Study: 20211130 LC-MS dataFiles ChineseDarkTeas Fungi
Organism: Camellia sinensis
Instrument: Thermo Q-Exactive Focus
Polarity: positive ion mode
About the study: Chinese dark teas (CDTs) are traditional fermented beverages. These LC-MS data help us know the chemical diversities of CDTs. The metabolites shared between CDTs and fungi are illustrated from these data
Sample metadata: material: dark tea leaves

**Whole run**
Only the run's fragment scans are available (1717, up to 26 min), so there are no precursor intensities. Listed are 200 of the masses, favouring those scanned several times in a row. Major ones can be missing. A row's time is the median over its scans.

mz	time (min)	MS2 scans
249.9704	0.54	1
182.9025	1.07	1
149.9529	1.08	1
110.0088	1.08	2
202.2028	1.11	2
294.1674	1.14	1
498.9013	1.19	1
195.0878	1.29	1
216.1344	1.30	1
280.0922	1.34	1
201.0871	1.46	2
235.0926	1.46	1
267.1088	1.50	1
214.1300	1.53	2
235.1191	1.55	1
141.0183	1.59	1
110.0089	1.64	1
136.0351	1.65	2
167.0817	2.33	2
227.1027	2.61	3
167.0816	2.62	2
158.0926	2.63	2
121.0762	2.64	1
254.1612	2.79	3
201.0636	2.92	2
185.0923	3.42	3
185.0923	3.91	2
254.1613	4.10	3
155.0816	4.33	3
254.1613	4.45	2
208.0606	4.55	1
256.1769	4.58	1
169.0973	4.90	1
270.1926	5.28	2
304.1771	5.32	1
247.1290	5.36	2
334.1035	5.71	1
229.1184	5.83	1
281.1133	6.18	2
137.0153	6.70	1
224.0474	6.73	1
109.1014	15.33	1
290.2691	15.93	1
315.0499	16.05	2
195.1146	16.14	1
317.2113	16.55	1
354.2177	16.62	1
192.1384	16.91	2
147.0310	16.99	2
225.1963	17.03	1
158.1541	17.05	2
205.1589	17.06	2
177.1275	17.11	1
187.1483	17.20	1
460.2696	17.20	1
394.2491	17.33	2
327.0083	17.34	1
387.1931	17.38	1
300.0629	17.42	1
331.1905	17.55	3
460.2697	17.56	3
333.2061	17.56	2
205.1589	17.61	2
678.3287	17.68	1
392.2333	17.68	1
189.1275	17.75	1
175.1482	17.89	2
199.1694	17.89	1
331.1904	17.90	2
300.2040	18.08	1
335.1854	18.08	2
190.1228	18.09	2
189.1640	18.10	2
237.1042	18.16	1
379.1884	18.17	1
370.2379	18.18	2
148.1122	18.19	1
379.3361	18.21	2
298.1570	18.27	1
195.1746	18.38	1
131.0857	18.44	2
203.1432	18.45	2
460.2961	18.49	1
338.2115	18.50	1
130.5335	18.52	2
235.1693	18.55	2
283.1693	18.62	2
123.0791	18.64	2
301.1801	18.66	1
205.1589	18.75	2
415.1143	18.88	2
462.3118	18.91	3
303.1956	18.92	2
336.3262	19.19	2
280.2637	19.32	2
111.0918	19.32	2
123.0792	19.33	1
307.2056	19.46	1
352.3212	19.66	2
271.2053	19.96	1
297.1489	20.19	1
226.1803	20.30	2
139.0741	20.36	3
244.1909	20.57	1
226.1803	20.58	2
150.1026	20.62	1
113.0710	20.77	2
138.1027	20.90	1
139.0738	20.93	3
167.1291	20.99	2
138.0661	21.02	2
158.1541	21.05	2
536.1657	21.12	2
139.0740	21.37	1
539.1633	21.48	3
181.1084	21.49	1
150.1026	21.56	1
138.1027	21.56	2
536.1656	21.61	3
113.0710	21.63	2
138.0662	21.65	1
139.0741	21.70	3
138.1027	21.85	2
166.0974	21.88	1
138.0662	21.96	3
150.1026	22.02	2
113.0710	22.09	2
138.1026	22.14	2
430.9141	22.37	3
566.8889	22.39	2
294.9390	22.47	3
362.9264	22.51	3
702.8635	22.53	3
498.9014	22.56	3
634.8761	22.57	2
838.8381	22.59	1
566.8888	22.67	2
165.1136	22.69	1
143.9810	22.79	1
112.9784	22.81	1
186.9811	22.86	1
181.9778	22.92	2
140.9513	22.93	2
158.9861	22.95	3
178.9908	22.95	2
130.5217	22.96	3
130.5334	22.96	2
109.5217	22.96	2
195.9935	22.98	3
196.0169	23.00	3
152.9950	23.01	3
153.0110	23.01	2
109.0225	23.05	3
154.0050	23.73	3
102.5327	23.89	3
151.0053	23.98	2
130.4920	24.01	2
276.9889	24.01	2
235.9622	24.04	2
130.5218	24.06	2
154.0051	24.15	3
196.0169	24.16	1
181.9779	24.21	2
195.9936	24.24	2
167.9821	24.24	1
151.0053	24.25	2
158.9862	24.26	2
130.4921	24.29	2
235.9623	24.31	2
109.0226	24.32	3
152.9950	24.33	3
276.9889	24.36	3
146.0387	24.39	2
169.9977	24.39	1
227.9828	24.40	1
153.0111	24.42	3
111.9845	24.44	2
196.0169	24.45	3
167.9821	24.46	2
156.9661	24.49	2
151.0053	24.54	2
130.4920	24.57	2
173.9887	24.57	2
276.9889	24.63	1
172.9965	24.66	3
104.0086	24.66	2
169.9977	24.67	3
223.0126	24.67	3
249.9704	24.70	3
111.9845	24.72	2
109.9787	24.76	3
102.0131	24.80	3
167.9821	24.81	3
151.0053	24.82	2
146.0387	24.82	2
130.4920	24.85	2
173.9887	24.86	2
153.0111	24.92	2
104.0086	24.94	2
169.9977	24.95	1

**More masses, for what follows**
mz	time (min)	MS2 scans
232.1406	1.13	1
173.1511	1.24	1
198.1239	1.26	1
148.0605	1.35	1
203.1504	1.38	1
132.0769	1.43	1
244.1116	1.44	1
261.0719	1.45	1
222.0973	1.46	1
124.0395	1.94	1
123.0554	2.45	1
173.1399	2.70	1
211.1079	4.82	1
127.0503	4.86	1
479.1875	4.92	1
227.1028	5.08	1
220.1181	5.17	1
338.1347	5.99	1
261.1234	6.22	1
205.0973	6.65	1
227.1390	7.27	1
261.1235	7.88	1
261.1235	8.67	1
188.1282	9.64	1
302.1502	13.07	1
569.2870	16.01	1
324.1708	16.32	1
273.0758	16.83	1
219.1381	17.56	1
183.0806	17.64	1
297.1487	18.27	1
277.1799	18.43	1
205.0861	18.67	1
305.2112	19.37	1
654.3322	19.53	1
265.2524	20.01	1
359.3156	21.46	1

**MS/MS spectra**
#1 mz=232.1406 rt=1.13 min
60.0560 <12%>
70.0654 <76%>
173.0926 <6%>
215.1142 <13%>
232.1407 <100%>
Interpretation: [M+H]+ of C8H17N5O3; a weak lead is Arginylglycine, N=C(N)NCCCC(N)C(=O)NCC(=O)O or something close to it.
Fragment ions: m/z 232.1407 precursor; m/z 215.1142 C8H15N4O3+ (NH3 lost); m/z 173.0926 C7H13N2O3+ (CH5N3 lost); m/z 70.0654 C4H8N+

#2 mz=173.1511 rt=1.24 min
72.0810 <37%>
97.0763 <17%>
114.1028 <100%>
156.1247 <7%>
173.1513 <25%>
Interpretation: Likely 1,4-diguanidinobutane, NC(N)=NCCCCN=C(N)N (C6H16N6, [M+H]+).
Ranked candidates for C6H16N6 [M+H]+: 1,4-diguanidinobutane, NC(N)=NCCCCN=C(N)N 0.72; 1-[3-(diaminomethylideneamino)-2-methylpropyl]guanidine, CC(CN=C(N)N)CNC(=N)N 0.04; not listed 0.24
Fragment ions: m/z 173.1513 precursor; m/z 156.1247 C6H14N5+ (NH3 lost); m/z 114.1028 C5H12N3+ from *CCCCN=C(N)N

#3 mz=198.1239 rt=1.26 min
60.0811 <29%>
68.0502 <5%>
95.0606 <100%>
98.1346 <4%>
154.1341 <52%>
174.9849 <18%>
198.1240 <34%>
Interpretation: Likely Hercynine, C[N+](C)(C)C(Cc1cnc[nH]1)C(=O)[O-] (C9H15N3O2, [M+H]+).
Ranked candidates for C9H15N3O2 [M+H]+: Hercynine, C[N+](C)(C)C(Cc1cnc[nH]1)C(=O)[O-] 0.70; not listed 0.30
Fragment ions: m/z 198.1240 precursor; m/z 154.1341 C8H16N3+ (CO2 lost); m/z 95.0606 C5H7N2+; m/z 68.0502 C4H6N+; m/z 60.0811 C3H10N+ protonated trimethylamine

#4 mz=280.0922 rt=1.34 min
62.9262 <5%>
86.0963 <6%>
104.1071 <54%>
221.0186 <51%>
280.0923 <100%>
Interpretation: Best structure, with high confidence: Glycero-3-phosphocholine, C[N+](C)(C)CCOP(=O)([O-])OCC(O)CO (C8H20NO6P, [M+Na]+).
Ranked candidates for C8H20NO6P [M+Na]+: Glycero-3-phosphocholine, C[N+](C)(C)CCOP(=O)([O-])OCC(O)CO 0.98; not listed 0.02
Fragment ions: m/z 280.0923 precursor; m/z 221.0186 C5H11NaO6P+ from *CCOP(=O)([O-])OCC(O)CO; m/z 104.1071 C5H14NO+ choline; m/z 86.0963 C5H12N+

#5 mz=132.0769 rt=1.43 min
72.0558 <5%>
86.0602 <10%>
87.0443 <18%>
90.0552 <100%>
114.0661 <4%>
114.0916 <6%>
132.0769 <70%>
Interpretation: Tentative: Creatine (C4H9N3O2, [M+H]+), CN(CC(=O)O)C(=N)N, or a close isomer.
Fragment ions: m/z 132.0769 precursor; m/z 114.0661 C4H8N3O+ (H2O lost); m/z 90.0552 C3H8NO2+ (CH2N2 lost)

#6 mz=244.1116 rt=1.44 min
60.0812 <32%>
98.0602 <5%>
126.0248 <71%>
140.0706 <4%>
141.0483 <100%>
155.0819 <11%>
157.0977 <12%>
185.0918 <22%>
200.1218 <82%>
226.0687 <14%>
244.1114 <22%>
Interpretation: Likely S-methyl-ergothioneine, CSc1ncc(CC(C(=O)[O-])[N+](C)(C)C)[nH]1 (C10H17N3O2S, [M+H]+).
Ranked candidates for C10H17N3O2S [M+H]+: S-methyl-ergothioneine, CSc1ncc(CC(C(=O)[O-])[N+](C)(C)C)[nH]1 0.79; not listed 0.21
Fragment ions: m/z 244.1114 precursor; m/z 200.1218 C9H18N3S+ (CO2 lost); m/z 157.0977 C7H13N2O2+ (C3H5NS lost); m/z 155.0819 C7H11N2O2+ (C3H7NS lost); m/z 141.0483 C6H9N2S+; m/z 140.0706 C7H10NO2+; m/z 126.0248 C5H6N2S+•; m/z 98.0602 C5H8NO+; m/z 60.0812 C3H10N+ protonated trimethylamine

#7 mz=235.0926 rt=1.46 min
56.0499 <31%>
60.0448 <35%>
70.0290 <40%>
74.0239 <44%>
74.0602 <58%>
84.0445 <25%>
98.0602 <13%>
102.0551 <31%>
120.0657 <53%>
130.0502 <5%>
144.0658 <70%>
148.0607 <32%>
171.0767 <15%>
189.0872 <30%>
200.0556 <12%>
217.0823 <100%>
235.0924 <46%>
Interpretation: [M+H]+ of C8H14N2O6; a weak lead is beta-aspartyl-threonine, CC(O)C(NC(=O)CC(N)C(=O)O)C(=O)O or something close to it.
Ranked candidates for C8H14N2O6 [M+H]+: beta-aspartyl-threonine, CC(O)C(NC(=O)CC(N)C(=O)O)C(=O)O 0.38; aspartylthreonine, CC(O)C(NC(=O)C(N)CC(=O)O)C(=O)O 0.09; not listed 0.53
Fragment ions: m/z 235.0924 precursor; m/z 217.0823 C8H13N2O5+ (H2O lost); m/z 200.0556 C8H10NO5+ (H2O + NH3 lost); m/z 189.0872 C7H13N2O4+ (CH2O2 lost); m/z 171.0767 C7H11N2O3+ (CH2O2 + H2O lost); m/z 148.0607 C5H10NO4+ (C3H5NO2 lost); m/z 144.0658 C6H10NO3+ (C2H5NO3 lost); m/z 130.0502 C5H8NO3+; m/z 120.0657 C4H10NO3+; m/z 102.0551 C4H8NO2+; m/z 98.0602 C5H8NO+; m/z 84.0445 C4H6NO+; m/z 74.0602 C3H8NO+; m/z 74.0239 C2H4NO2+; m/z 70.0290 C3H4NO+; m/z 60.0448 C2H6NO+; m/z 56.0499 C3H6N+

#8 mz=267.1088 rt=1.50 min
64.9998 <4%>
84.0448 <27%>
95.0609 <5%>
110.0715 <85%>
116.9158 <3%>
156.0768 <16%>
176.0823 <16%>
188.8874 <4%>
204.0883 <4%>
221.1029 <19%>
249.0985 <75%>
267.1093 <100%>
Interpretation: [M+H]+ of C11H14N4O4; a weak lead is O=C1CCC(C(=O)NC(Cc2cnc[nH]2)C(=O)O)N1 or something close to it. Likely class: Carboxylic acids and derivatives.
Fragment ions: m/z 267.1093 precursor; m/z 249.0985 C11H13N4O3+ (H2O lost); m/z 221.1029 C10H13N4O2+ (CH2O2 lost); m/z 176.0823 C9H10N3O+ (C2H5NO3 lost); m/z 156.0768 C6H10N3O2+; m/z 110.0715 C5H8N3+; m/z 95.0609 C5H7N2+; m/z 84.0448 C4H6NO+

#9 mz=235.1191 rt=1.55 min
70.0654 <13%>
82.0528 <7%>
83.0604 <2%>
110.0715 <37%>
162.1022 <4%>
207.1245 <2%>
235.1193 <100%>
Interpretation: C11H14N4O2, seen as [M+H]+. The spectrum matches Cyclo(his-pro), O=C1NC(Cc2cnc[nH]2)C(=O)N2CCCC12 (MSI level 2).
Fragment ions: m/z 235.1193 precursor; m/z 207.1245 C10H15N4O+ (CO lost); m/z 162.1022 C9H12N3+ (C2H3NO2 lost); m/z 110.0715 C5H8N3+; m/z 83.0604 C4H7N2+; m/z 70.0654 C4H8N+

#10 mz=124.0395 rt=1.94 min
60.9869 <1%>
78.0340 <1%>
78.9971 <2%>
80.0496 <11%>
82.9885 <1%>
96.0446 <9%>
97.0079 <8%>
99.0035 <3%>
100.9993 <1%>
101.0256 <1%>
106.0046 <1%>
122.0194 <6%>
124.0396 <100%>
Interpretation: Likely nicotinic acid, O=C(O)c1cccnc1 (C6H5NO2, [M+H]+).
Ranked candidates for C6H5NO2 [M+H]+: nicotinic acid, O=C(O)c1cccnc1 0.86; not listed 0.14
Fragment ions: m/z 124.0396 precursor; m/z 96.0446 C5H6NO+ (CO lost); m/z 80.0496 C5H6N+ (CO2 lost); m/z 78.0340 C5H4N+ (CH2O2 lost)

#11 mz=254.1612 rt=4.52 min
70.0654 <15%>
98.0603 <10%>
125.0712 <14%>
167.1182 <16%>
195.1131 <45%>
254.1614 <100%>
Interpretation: [M+H]+ of C11H19N5O2; a weak lead is Verpacamide A, NC(N)=NCCCC1NC(=O)C2CCCN2C1=O or something close to it.
Fragment ions: m/z 254.1614 precursor; m/z 195.1131 C10H15N2O2+ (CH5N3 lost); m/z 167.1182 C9H15N2O+ (C2H5N3O lost); m/z 125.0712 C6H9N2O+; m/z 98.0603 C5H8NO+; m/z 70.0654 C4H8N+

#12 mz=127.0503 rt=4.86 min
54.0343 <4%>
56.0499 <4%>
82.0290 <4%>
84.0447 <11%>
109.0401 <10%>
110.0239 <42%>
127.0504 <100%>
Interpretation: Thymine, C5H6N2O2, [M+H]+, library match (level 2). SMILES Cc1c[nH]c(=O)[nH]c1=O.
Fragment ions: m/z 127.0504 precursor; m/z 110.0239 C5H4NO2+ (NH3 lost); m/z 109.0401 C5H5N2O+ (H2O lost); m/z 84.0447 C4H6NO+ (HNCO lost); m/z 82.0290 C4H4NO+ (CH3NO lost); m/z 56.0499 C3H6N+ (C2HNO2 lost); m/z 54.0343 C3H4N+ (C2H3NO2 lost)

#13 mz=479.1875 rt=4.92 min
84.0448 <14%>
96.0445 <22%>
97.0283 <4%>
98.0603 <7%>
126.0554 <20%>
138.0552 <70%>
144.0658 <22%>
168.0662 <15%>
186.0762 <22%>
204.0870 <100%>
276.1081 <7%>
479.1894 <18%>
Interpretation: [M+H-H2O]+ of C19H32N2O13; probably (NAG)(NAM)-None, CC(=O)NC1C(OC2C(CO)OC(O)C(NC(C)=O)C2OC(C)C(=O)O)OC(CO)C(O)C1O or a near isomer.
Ranked candidates: (NAG)(NAM)-None, CC(=O)NC1C(OC2C(CO)OC(O)C(NC(C)=O)C2OC(C)C(=O)O)OC(CO)C(O)C1O as [M+H-H2O]+ 0.48; (NAG)(anNAM)-None, CC(=O)NC1C(OC2C3COC(O3)C(NC(C)=O)C2OC(C)C(=O)O)OC(CO)C(O)C1O as [M+H]+ 0.07; beta-MurNAc-(1->4)-GlcpNAc, CC(=O)NC1C(O)OC(CO)C(OC2OC(CO)C(O)C(OC(C)C(=O)O)C2NC(C)=O)C1O as [M+H-H2O]+ 0.07; CC(=O)NC1C(OC(=O)C(C)OC2C(O)C(CO)OC(O)C2NC(C)=O)OC(CO)C(O)C1O as [M+H-H2O]+ 0.03; not listed 0.35
Fragment ions: m/z 479.1894 precursor; m/z 276.1081 C11H18NO7+; m/z 204.0870 C8H14NO5+; m/z 186.0762 C8H12NO4+; m/z 168.0662 C8H10NO3+; m/z 144.0658 C6H10NO3+; m/z 138.0552 C7H8NO2+; m/z 126.0554 C6H8NO2+; m/z 98.0603 C5H8NO+; m/z 97.0283 C5H5O2+; m/z 96.0445 C5H6NO+; m/z 84.0448 C4H6NO+

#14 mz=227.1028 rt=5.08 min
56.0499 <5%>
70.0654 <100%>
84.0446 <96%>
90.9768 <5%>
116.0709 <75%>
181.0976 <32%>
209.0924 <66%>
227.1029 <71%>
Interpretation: Putatively PyroGlu-Pro (C10H14N2O4, [M+H]+): O=C1CCC(C(=O)N2CCCC2C(=O)O)N1.
Fragment ions: m/z 227.1029 precursor; m/z 209.0924 C10H13N2O3+ (H2O lost); m/z 181.0976 C9H13N2O2+ (CH2O2 lost); m/z 116.0709 C5H10NO2+; m/z 84.0446 C4H6NO+ from *C1CCC(=O)N1; m/z 70.0654 C4H8N+ pyrrolinium (proline/pyrrolidine immonium); m/z 56.0499 C3H6N+

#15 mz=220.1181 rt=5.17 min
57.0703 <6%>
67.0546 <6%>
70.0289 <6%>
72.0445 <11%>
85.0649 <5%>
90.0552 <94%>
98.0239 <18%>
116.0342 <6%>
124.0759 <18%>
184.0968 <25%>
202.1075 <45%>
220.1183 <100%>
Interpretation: Level 2: pantothenic acid | C9H17NO5 | [M+H]+ | CC(C)(CO)C(O)C(=O)NCCC(=O)O.
Fragment ions: m/z 220.1183 precursor; m/z 202.1075 C9H16NO4+ (H2O lost); m/z 184.0968 C9H14NO3+ (2 H2O lost); m/z 124.0759 C7H10NO+; m/z 116.0342 C4H6NO3+ from *C(=O)NCCC(=O)O; m/z 98.0239 C4H4NO2+; m/z 90.0552 C3H8NO2+; m/z 85.0649 C5H9O+; m/z 72.0445 C3H6NO+; m/z 70.0289 C3H4NO+; m/z 67.0546 C5H7+

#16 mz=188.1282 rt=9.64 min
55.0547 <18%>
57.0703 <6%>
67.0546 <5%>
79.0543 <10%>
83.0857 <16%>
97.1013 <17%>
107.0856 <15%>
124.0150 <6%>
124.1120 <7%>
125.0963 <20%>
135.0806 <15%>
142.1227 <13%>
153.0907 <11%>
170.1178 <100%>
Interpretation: [M+H]+ of C9H17NO3; best candidate, uncertain: 9-amino-9-oxononanoic acid, NC(=O)CCCCCCCC(=O)O. Likely class: Fatty Acyls.
Ranked candidates for C9H17NO3 [M+H]+: 9-amino-9-oxononanoic acid, NC(=O)CCCCCCCC(=O)O 0.52; 8-amino-7-oxononanoic acid, CC(N)C(=O)CCCCCC(=O)O 0.07; 8-amino-2-methyl-8-oxooctanoic acid, CC(CCCCCC(N)=O)C(=O)O 0.05; not listed 0.36
Fragment ions: m/z 170.1178 C9H16NO2+ (H2O lost); m/z 153.0907 C9H13O2+ (H2O + NH3 lost); m/z 142.1227 C8H16NO+ (CH2O2 lost); m/z 135.0806 C9H11O+ (2 H2O + NH3 lost); m/z 125.0963 C8H13O+ (CH5NO2 lost); m/z 124.1120 C8H14N+ (CH2O2 + H2O lost); m/z 107.0856 C8H11+; m/z 97.1013 C7H13+ (C2H5NO3 lost); m/z 83.0857 C6H11+; m/z 79.0543 C6H7+; m/z 67.0546 C5H7+; m/z 57.0703 C4H9+; m/z 55.0547 C4H7+

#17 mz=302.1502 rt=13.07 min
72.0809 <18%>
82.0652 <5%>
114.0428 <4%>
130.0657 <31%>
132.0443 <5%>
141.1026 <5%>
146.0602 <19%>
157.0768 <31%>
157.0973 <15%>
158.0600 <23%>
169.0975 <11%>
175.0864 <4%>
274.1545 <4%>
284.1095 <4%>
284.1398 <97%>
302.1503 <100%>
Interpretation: [M+H]+ of C16H19N3O3; a weak lead is CC(C)C1NC(=O)C2CC3(O)c4ccccc4NC3N2C1=O or something close to it.
Fragment ions: m/z 302.1503 precursor; m/z 284.1398 C16H18N3O2+ (H2O lost); m/z 175.0864 C10H11N2O+; m/z 169.0975 C8H13N2O2+; m/z 158.0600 C10H8NO+; m/z 157.0973 C7H13N2O2+; m/z 157.0768 C10H9N2+; m/z 146.0602 C9H8NO+; m/z 141.1026 C7H13N2O+; m/z 132.0443 C8H6NO+; m/z 130.0657 C9H8N+; m/z 82.0652 C5H8N+; m/z 72.0809 C4H10N+

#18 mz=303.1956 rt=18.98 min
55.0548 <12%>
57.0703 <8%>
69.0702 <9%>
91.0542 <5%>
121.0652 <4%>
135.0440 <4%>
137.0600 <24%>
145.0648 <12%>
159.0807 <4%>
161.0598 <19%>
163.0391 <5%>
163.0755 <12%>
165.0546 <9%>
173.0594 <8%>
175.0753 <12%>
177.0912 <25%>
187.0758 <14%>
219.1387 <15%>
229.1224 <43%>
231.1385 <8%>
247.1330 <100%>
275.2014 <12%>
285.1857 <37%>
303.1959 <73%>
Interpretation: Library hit: C(C=CC=Cc1c(O)cc(CCC(C)C)c(O)c1C=O)CC; C19H26O3; [M+H]+.
Fragment ions: m/z 303.1959 precursor; m/z 285.1857 C19H25O2+ (H2O lost); m/z 247.1330 C15H19O3+ from *Cc1cc(O)c(C=CC=CCCC)c(C=O)c1O; m/z 231.1385 C15H19O2+ (C4H8O lost); m/z 229.1224 C15H17O2+ (C4H10O lost); m/z 187.0758 C12H11O2+; m/z 177.0912 C11H13O2+; m/z 175.0753 C11H11O2+; m/z 173.0594 C11H9O2+; m/z 163.0755 C10H11O2+; m/z 163.0391 C9H7O3+; m/z 161.0598 C10H9O2+; m/z 159.0807 C11H11O+; m/z 145.0648 C10H9O+; m/z 137.0600 C8H9O2+; m/z 135.0440 C8H7O2+; m/z 121.0652 C8H9O+; m/z 91.0542 C7H7+ benzyl/tropylium; m/z 69.0702 C5H9+; m/z 57.0703 C4H9+ from *CC(C)C; m/z 55.0548 C4H7+

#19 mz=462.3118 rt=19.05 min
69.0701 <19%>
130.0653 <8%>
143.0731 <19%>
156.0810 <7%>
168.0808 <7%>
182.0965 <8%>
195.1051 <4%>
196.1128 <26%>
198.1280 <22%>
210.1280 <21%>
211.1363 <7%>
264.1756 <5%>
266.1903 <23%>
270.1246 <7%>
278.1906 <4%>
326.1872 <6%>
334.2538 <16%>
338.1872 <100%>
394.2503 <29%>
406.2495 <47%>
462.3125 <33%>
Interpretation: [M+H]+ of C29H39N3O2. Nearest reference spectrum echinulin, C=CC(C)(C)c1[nH]c2c(CC=C(C)C)cc(CC=C(C)C)cc2c1CC1NC(=O)C(C)NC1=O; the fit is partial, so an isomer is as likely.
Fragment ions: m/z 462.3125 precursor; m/z 406.2495 C25H32N3O2+ (C4H8 lost); m/z 394.2503 C24H32N3O2+ (C5H8 lost); m/z 338.1872 C20H24N3O2+; m/z 334.2538 C24H32N+; m/z 326.1872 C19H24N3O2+; m/z 278.1906 C20H24N+; m/z 270.1246 C15H16N3O2+; m/z 266.1903 C19H24N+; m/z 264.1756 C19H22N+; m/z 210.1280 C15H16N+; m/z 198.1280 C14H16N+; m/z 196.1128 C14H14N+; m/z 156.0810 C11H10N+; m/z 143.0731 C10H9N+•; m/z 130.0653 C9H8N+

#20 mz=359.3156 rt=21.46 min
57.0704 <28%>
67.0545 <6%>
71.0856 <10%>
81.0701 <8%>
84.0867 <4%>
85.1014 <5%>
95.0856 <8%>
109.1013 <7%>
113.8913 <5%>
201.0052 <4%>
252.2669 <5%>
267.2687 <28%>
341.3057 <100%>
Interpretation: Probably MG 18:0, C21H42O4, as [M+H]+.
Fragment ions: m/z 341.3057 C21H41O3+ (H2O lost); m/z 267.2687 C18H35O+ (C3H8O3 lost); m/z 109.1013 C8H13+; m/z 95.0856 C7H11+; m/z 85.1014 C6H13+; m/z 81.0701 C6H9+; m/z 71.0856 C5H11+; m/z 67.0545 C5H7+; m/z 57.0704 C4H9+

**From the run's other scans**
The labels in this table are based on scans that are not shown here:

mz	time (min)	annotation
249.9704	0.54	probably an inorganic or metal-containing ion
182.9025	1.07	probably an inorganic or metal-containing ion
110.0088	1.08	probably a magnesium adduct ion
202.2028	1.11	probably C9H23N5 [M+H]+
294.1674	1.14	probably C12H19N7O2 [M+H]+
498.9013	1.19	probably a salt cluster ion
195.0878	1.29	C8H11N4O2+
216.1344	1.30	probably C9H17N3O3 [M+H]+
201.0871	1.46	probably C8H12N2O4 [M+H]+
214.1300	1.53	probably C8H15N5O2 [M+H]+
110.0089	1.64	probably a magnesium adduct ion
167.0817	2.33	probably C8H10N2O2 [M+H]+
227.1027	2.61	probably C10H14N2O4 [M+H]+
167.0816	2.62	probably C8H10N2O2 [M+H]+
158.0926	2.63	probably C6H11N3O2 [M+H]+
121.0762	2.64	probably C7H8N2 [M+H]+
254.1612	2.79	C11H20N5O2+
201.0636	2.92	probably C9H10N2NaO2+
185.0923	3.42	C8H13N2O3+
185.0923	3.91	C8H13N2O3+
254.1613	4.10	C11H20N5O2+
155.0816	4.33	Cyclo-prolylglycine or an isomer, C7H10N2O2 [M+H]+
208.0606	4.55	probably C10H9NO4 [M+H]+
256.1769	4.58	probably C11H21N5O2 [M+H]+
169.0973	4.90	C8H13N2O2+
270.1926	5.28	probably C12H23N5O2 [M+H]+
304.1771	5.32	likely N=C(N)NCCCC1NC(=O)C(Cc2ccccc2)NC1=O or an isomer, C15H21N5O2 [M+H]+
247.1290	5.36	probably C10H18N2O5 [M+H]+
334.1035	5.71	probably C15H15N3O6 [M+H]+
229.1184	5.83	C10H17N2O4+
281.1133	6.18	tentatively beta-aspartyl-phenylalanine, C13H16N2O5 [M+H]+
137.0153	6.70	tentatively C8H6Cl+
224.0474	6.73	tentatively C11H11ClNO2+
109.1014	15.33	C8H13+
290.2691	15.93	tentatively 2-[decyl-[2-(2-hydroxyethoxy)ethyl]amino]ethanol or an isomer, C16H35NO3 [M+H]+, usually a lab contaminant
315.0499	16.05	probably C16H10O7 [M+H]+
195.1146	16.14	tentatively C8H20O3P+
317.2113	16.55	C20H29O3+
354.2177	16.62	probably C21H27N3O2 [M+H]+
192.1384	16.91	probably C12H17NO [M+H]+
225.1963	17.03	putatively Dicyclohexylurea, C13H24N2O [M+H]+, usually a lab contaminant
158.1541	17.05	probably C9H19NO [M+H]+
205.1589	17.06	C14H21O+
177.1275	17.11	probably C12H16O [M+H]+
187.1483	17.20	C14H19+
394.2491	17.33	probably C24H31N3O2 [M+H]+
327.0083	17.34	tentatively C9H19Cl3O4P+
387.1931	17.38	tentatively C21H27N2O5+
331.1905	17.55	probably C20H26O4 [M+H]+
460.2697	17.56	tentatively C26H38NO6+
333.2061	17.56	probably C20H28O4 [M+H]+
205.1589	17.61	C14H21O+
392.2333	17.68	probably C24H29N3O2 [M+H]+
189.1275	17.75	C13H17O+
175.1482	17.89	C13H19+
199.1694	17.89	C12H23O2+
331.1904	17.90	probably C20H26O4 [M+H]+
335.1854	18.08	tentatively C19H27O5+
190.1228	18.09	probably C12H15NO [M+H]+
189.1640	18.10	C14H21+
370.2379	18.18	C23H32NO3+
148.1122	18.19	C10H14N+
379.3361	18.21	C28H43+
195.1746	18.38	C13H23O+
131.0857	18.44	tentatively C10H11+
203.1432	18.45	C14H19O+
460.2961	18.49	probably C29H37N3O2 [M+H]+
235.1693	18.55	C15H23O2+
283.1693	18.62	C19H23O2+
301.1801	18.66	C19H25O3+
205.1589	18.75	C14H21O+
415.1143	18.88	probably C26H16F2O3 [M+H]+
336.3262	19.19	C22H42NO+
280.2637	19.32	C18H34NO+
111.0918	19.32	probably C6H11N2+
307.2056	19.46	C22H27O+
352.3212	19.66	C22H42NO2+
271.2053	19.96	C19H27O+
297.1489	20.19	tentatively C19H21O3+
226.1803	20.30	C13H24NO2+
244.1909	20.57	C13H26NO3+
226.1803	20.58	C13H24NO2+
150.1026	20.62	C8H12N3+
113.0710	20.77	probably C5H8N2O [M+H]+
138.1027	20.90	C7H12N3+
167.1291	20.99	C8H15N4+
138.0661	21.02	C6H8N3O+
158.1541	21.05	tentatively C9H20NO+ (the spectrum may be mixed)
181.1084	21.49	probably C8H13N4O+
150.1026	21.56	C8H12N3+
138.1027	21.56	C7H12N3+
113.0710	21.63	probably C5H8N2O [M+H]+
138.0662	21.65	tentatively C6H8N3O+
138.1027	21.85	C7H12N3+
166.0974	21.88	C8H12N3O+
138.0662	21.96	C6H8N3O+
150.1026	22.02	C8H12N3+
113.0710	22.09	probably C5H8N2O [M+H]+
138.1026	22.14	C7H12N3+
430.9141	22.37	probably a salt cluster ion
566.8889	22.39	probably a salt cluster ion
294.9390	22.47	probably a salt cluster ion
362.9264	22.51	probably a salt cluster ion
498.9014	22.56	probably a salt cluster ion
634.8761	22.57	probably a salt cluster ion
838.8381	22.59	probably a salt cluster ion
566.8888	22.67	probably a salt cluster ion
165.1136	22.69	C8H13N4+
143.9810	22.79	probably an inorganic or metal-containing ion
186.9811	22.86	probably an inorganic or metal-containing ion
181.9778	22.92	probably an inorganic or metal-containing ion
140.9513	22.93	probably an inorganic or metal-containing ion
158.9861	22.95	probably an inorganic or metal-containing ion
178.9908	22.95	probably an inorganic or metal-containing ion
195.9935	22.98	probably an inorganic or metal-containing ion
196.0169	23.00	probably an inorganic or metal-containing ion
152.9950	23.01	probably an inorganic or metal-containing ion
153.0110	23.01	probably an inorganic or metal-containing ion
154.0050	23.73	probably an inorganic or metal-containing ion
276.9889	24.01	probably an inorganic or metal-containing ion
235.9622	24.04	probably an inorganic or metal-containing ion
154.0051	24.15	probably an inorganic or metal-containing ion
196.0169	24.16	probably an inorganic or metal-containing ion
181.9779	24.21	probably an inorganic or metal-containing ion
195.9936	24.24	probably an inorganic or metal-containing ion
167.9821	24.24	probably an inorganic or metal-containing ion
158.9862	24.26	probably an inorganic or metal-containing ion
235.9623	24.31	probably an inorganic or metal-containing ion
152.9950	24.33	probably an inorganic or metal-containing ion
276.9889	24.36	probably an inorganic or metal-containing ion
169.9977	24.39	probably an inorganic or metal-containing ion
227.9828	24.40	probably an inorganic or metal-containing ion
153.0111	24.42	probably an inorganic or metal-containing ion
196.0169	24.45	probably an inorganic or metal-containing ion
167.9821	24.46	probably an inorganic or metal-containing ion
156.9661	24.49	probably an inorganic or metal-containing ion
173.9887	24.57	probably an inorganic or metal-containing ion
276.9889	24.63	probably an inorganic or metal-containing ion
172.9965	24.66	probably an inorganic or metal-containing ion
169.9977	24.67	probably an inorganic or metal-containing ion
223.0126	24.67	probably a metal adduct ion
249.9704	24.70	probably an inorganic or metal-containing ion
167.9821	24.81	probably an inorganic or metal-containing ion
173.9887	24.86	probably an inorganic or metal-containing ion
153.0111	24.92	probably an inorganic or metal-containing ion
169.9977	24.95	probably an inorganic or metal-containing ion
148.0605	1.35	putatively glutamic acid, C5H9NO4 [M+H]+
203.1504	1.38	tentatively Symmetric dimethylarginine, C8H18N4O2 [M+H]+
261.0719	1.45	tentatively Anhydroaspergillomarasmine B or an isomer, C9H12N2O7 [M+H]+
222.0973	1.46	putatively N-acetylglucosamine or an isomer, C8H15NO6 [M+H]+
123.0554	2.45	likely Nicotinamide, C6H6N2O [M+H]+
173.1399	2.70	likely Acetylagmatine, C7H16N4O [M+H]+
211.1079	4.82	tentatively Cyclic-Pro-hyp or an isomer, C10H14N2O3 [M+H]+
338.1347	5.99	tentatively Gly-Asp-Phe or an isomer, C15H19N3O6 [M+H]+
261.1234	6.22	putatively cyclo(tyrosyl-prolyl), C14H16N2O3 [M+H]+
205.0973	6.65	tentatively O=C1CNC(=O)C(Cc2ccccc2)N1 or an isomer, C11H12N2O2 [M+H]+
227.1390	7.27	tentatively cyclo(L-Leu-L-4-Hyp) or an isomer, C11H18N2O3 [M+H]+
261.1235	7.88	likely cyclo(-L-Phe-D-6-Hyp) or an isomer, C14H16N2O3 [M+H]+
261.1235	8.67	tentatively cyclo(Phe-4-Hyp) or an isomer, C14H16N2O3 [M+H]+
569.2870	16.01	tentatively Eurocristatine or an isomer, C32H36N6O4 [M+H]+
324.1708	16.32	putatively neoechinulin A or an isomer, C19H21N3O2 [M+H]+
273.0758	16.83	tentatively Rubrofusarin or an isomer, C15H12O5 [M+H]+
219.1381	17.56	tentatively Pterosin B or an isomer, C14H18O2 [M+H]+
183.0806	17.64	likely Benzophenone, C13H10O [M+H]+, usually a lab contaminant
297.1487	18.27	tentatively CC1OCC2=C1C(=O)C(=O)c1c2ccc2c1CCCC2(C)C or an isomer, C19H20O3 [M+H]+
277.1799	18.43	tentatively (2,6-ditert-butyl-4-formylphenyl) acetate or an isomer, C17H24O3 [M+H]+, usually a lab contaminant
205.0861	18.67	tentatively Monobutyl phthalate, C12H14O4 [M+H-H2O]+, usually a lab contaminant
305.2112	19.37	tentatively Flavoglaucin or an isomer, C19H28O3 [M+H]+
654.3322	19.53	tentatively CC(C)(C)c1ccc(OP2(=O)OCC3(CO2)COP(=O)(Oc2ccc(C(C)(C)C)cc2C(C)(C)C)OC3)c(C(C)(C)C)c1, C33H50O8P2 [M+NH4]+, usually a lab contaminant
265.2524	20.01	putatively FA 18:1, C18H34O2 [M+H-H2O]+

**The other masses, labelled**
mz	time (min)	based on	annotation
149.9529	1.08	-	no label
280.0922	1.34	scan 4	Glycero-3-phosphocholine, C8H20NO6P [M+Na]+
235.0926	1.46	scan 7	tentatively beta-aspartyl-threonine or an isomer, C8H14N2O6 [M+H]+
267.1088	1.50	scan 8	tentatively O=C1CCC(C(=O)NC(Cc2cnc[nH]2)C(=O)O)N1 or an isomer, C11H14N4O4 [M+H]+
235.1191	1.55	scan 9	putatively Cyclo(his-pro), C11H14N4O2 [M+H]+
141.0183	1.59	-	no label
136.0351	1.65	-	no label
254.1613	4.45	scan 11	tentatively Verpacamide A or an isomer, C11H19N5O2 [M+H]+
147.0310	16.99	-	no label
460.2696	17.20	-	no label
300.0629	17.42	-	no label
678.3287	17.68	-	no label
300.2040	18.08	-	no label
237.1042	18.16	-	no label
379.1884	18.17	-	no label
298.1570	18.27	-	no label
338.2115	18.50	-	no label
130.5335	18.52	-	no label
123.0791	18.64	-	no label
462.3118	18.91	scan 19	tentatively echinulin or an isomer, C29H39N3O2 [M+H]+
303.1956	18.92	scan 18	putatively CCCC=CC=Cc1c(O)cc(CCC(C)C)c(O)c1C=O, C19H26O3 [M+H]+
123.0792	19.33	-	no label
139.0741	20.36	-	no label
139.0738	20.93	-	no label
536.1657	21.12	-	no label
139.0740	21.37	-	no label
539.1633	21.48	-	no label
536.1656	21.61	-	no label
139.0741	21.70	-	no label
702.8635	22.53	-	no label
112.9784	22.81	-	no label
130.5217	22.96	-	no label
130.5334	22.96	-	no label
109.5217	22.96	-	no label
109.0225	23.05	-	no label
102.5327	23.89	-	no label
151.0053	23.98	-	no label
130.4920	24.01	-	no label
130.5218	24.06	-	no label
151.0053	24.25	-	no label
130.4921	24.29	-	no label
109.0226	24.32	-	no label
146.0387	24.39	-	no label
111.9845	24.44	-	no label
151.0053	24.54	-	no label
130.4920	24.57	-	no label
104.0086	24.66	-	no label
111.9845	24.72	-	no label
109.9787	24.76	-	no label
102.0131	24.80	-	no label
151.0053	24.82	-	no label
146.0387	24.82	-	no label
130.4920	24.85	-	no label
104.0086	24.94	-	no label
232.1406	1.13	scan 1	tentatively Arginylglycine or an isomer, C8H17N5O3 [M+H]+
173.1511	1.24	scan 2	likely 1,4-diguanidinobutane, C6H16N6 [M+H]+
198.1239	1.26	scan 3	likely Hercynine, C9H15N3O2 [M+H]+
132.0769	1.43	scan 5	tentatively Creatine or an isomer, C4H9N3O2 [M+H]+
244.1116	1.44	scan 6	likely S-methyl-ergothioneine, C10H17N3O2S [M+H]+
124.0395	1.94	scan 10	likely nicotinic acid, C6H5NO2 [M+H]+
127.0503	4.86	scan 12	putatively Thymine, C5H6N2O2 [M+H]+
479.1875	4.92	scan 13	likely (NAG)(NAM)-None or an isomer, C19H32N2O13 [M+H-H2O]+
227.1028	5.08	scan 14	putatively PyroGlu-Pro, C10H14N2O4 [M+H]+
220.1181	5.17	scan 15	putatively pantothenic acid, C9H17NO5 [M+H]+
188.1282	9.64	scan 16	tentatively 9-amino-9-oxononanoic acid, C9H17NO3 [M+H]+
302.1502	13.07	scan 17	tentatively CC(C)C1NC(=O)C2CC3(O)c4ccccc4NC3N2C1=O or an isomer, C16H19N3O3 [M+H]+
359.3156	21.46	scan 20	likely MG 18:0, C21H42O4 [M+H]+

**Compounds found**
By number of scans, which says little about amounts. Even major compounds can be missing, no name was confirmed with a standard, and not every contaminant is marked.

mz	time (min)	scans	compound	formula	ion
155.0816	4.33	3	Cyclo-prolylglycine or an isomer	C7H10N2O2	[M+H]+
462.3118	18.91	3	tentatively echinulin or an isomer	C29H39N3O2	[M+H]+
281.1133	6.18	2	tentatively beta-aspartyl-phenylalanine	C13H16N2O5	[M+H]+
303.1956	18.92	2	putatively CCCC=CC=Cc1c(O)cc(CCC(C)C)c(O)c1C=O	C19H26O3	[M+H]+
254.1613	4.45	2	tentatively Verpacamide A or an isomer	C11H19N5O2	[M+H]+
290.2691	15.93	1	tentatively 2-[decyl-[2-(2-hydroxyethoxy)ethyl]amino]ethanol or an isomer, usually a lab contaminant	C16H35NO3	[M+H]+
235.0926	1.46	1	tentatively beta-aspartyl-threonine or an isomer	C8H14N2O6	[M+H]+
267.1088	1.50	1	tentatively O=C1CCC(C(=O)NC(Cc2cnc[nH]2)C(=O)O)N1 or an isomer	C11H14N4O4	[M+H]+
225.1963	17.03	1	putatively Dicyclohexylurea, usually a lab contaminant	C13H24N2O	[M+H]+
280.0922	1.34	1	Glycero-3-phosphocholine	C8H20NO6P	[M+Na]+
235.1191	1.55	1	putatively Cyclo(his-pro)	C11H14N4O2	[M+H]+
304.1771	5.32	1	likely N=C(N)NCCCC1NC(=O)C(Cc2ccccc2)NC1=O or an isomer	C15H21N5O2	[M+H]+
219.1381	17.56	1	tentatively Pterosin B or an isomer	C14H18O2	[M+H]+
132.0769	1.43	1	tentatively Creatine or an isomer	C4H9N3O2	[M+H]+
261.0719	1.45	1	tentatively Anhydroaspergillomarasmine B or an isomer	C9H12N2O7	[M+H]+
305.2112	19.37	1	tentatively Flavoglaucin or an isomer	C19H28O3	[M+H]+
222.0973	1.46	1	putatively N-acetylglucosamine or an isomer	C8H15NO6	[M+H]+
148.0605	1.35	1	putatively glutamic acid	C5H9NO4	[M+H]+
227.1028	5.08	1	putatively PyroGlu-Pro	C10H14N2O4	[M+H]+
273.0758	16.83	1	tentatively Rubrofusarin or an isomer	C15H12O5	[M+H]+
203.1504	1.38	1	tentatively Symmetric dimethylarginine	C8H18N4O2	[M+H]+
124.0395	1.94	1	likely nicotinic acid	C6H5NO2	[M+H]+
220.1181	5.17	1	putatively pantothenic acid	C9H17NO5	[M+H]+
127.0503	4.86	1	putatively Thymine	C5H6N2O2	[M+H]+
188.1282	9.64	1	tentatively 9-amino-9-oxononanoic acid	C9H17NO3	[M+H]+
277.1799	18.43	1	tentatively (2,6-ditert-butyl-4-formylphenyl) acetate or an isomer, usually a lab contaminant	C17H24O3	[M+H]+
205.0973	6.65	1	tentatively O=C1CNC(=O)C(Cc2ccccc2)N1 or an isomer	C11H12N2O2	[M+H]+
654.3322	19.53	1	tentatively CC(C)(C)c1ccc(OP2(=O)OCC3(CO2)COP(=O)(Oc2ccc(C(C)(C)C)cc2C(C)(C)C)OC3)c(C(C)(C)C)c1, usually a lab contaminant	C33H50O8P2	[M+NH4]+
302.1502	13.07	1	tentatively CC(C)C1NC(=O)C2CC3(O)c4ccccc4NC3N2C1=O or an isomer	C16H19N3O3	[M+H]+
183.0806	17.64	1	likely Benzophenone, usually a lab contaminant	C13H10O	[M+H]+
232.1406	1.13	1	tentatively Arginylglycine or an isomer	C8H17N5O3	[M+H]+
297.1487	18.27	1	tentatively CC1OCC2=C1C(=O)C(=O)c1c2ccc2c1CCCC2(C)C or an isomer	C19H20O3	[M+H]+
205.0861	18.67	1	tentatively Monobutyl phthalate, usually a lab contaminant	C12H14O4	[M+H-H2O]+
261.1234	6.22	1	putatively cyclo(tyrosyl-prolyl)	C14H16N2O3	[M+H]+
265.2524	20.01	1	putatively FA 18:1	C18H34O2	[M+H-H2O]+
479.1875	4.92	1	likely (NAG)(NAM)-None or an isomer	C19H32N2O13	[M+H-H2O]+
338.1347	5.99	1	tentatively Gly-Asp-Phe or an isomer	C15H19N3O6	[M+H]+
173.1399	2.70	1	likely Acetylagmatine	C7H16N4O	[M+H]+
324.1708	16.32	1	putatively neoechinulin A or an isomer	C19H21N3O2	[M+H]+
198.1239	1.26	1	likely Hercynine	C9H15N3O2	[M+H]+
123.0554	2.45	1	likely Nicotinamide	C6H6N2O	[M+H]+
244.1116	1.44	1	likely S-methyl-ergothioneine	C10H17N3O2S	[M+H]+
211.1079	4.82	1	tentatively Cyclic-Pro-hyp or an isomer	C10H14N2O3	[M+H]+
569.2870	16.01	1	tentatively Eurocristatine or an isomer	C32H36N6O4	[M+H]+
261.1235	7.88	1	likely cyclo(-L-Phe-D-6-Hyp) or an isomer	C14H16N2O3	[M+H]+
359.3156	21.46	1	likely MG 18:0	C21H42O4	[M+H]+
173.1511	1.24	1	likely 1,4-diguanidinobutane	C6H16N6	[M+H]+
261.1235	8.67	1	tentatively cyclo(Phe-4-Hyp) or an isomer	C14H16N2O3	[M+H]+
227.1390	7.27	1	tentatively cyclo(L-Leu-L-4-Hyp) or an isomer	C11H18N2O3	[M+H]+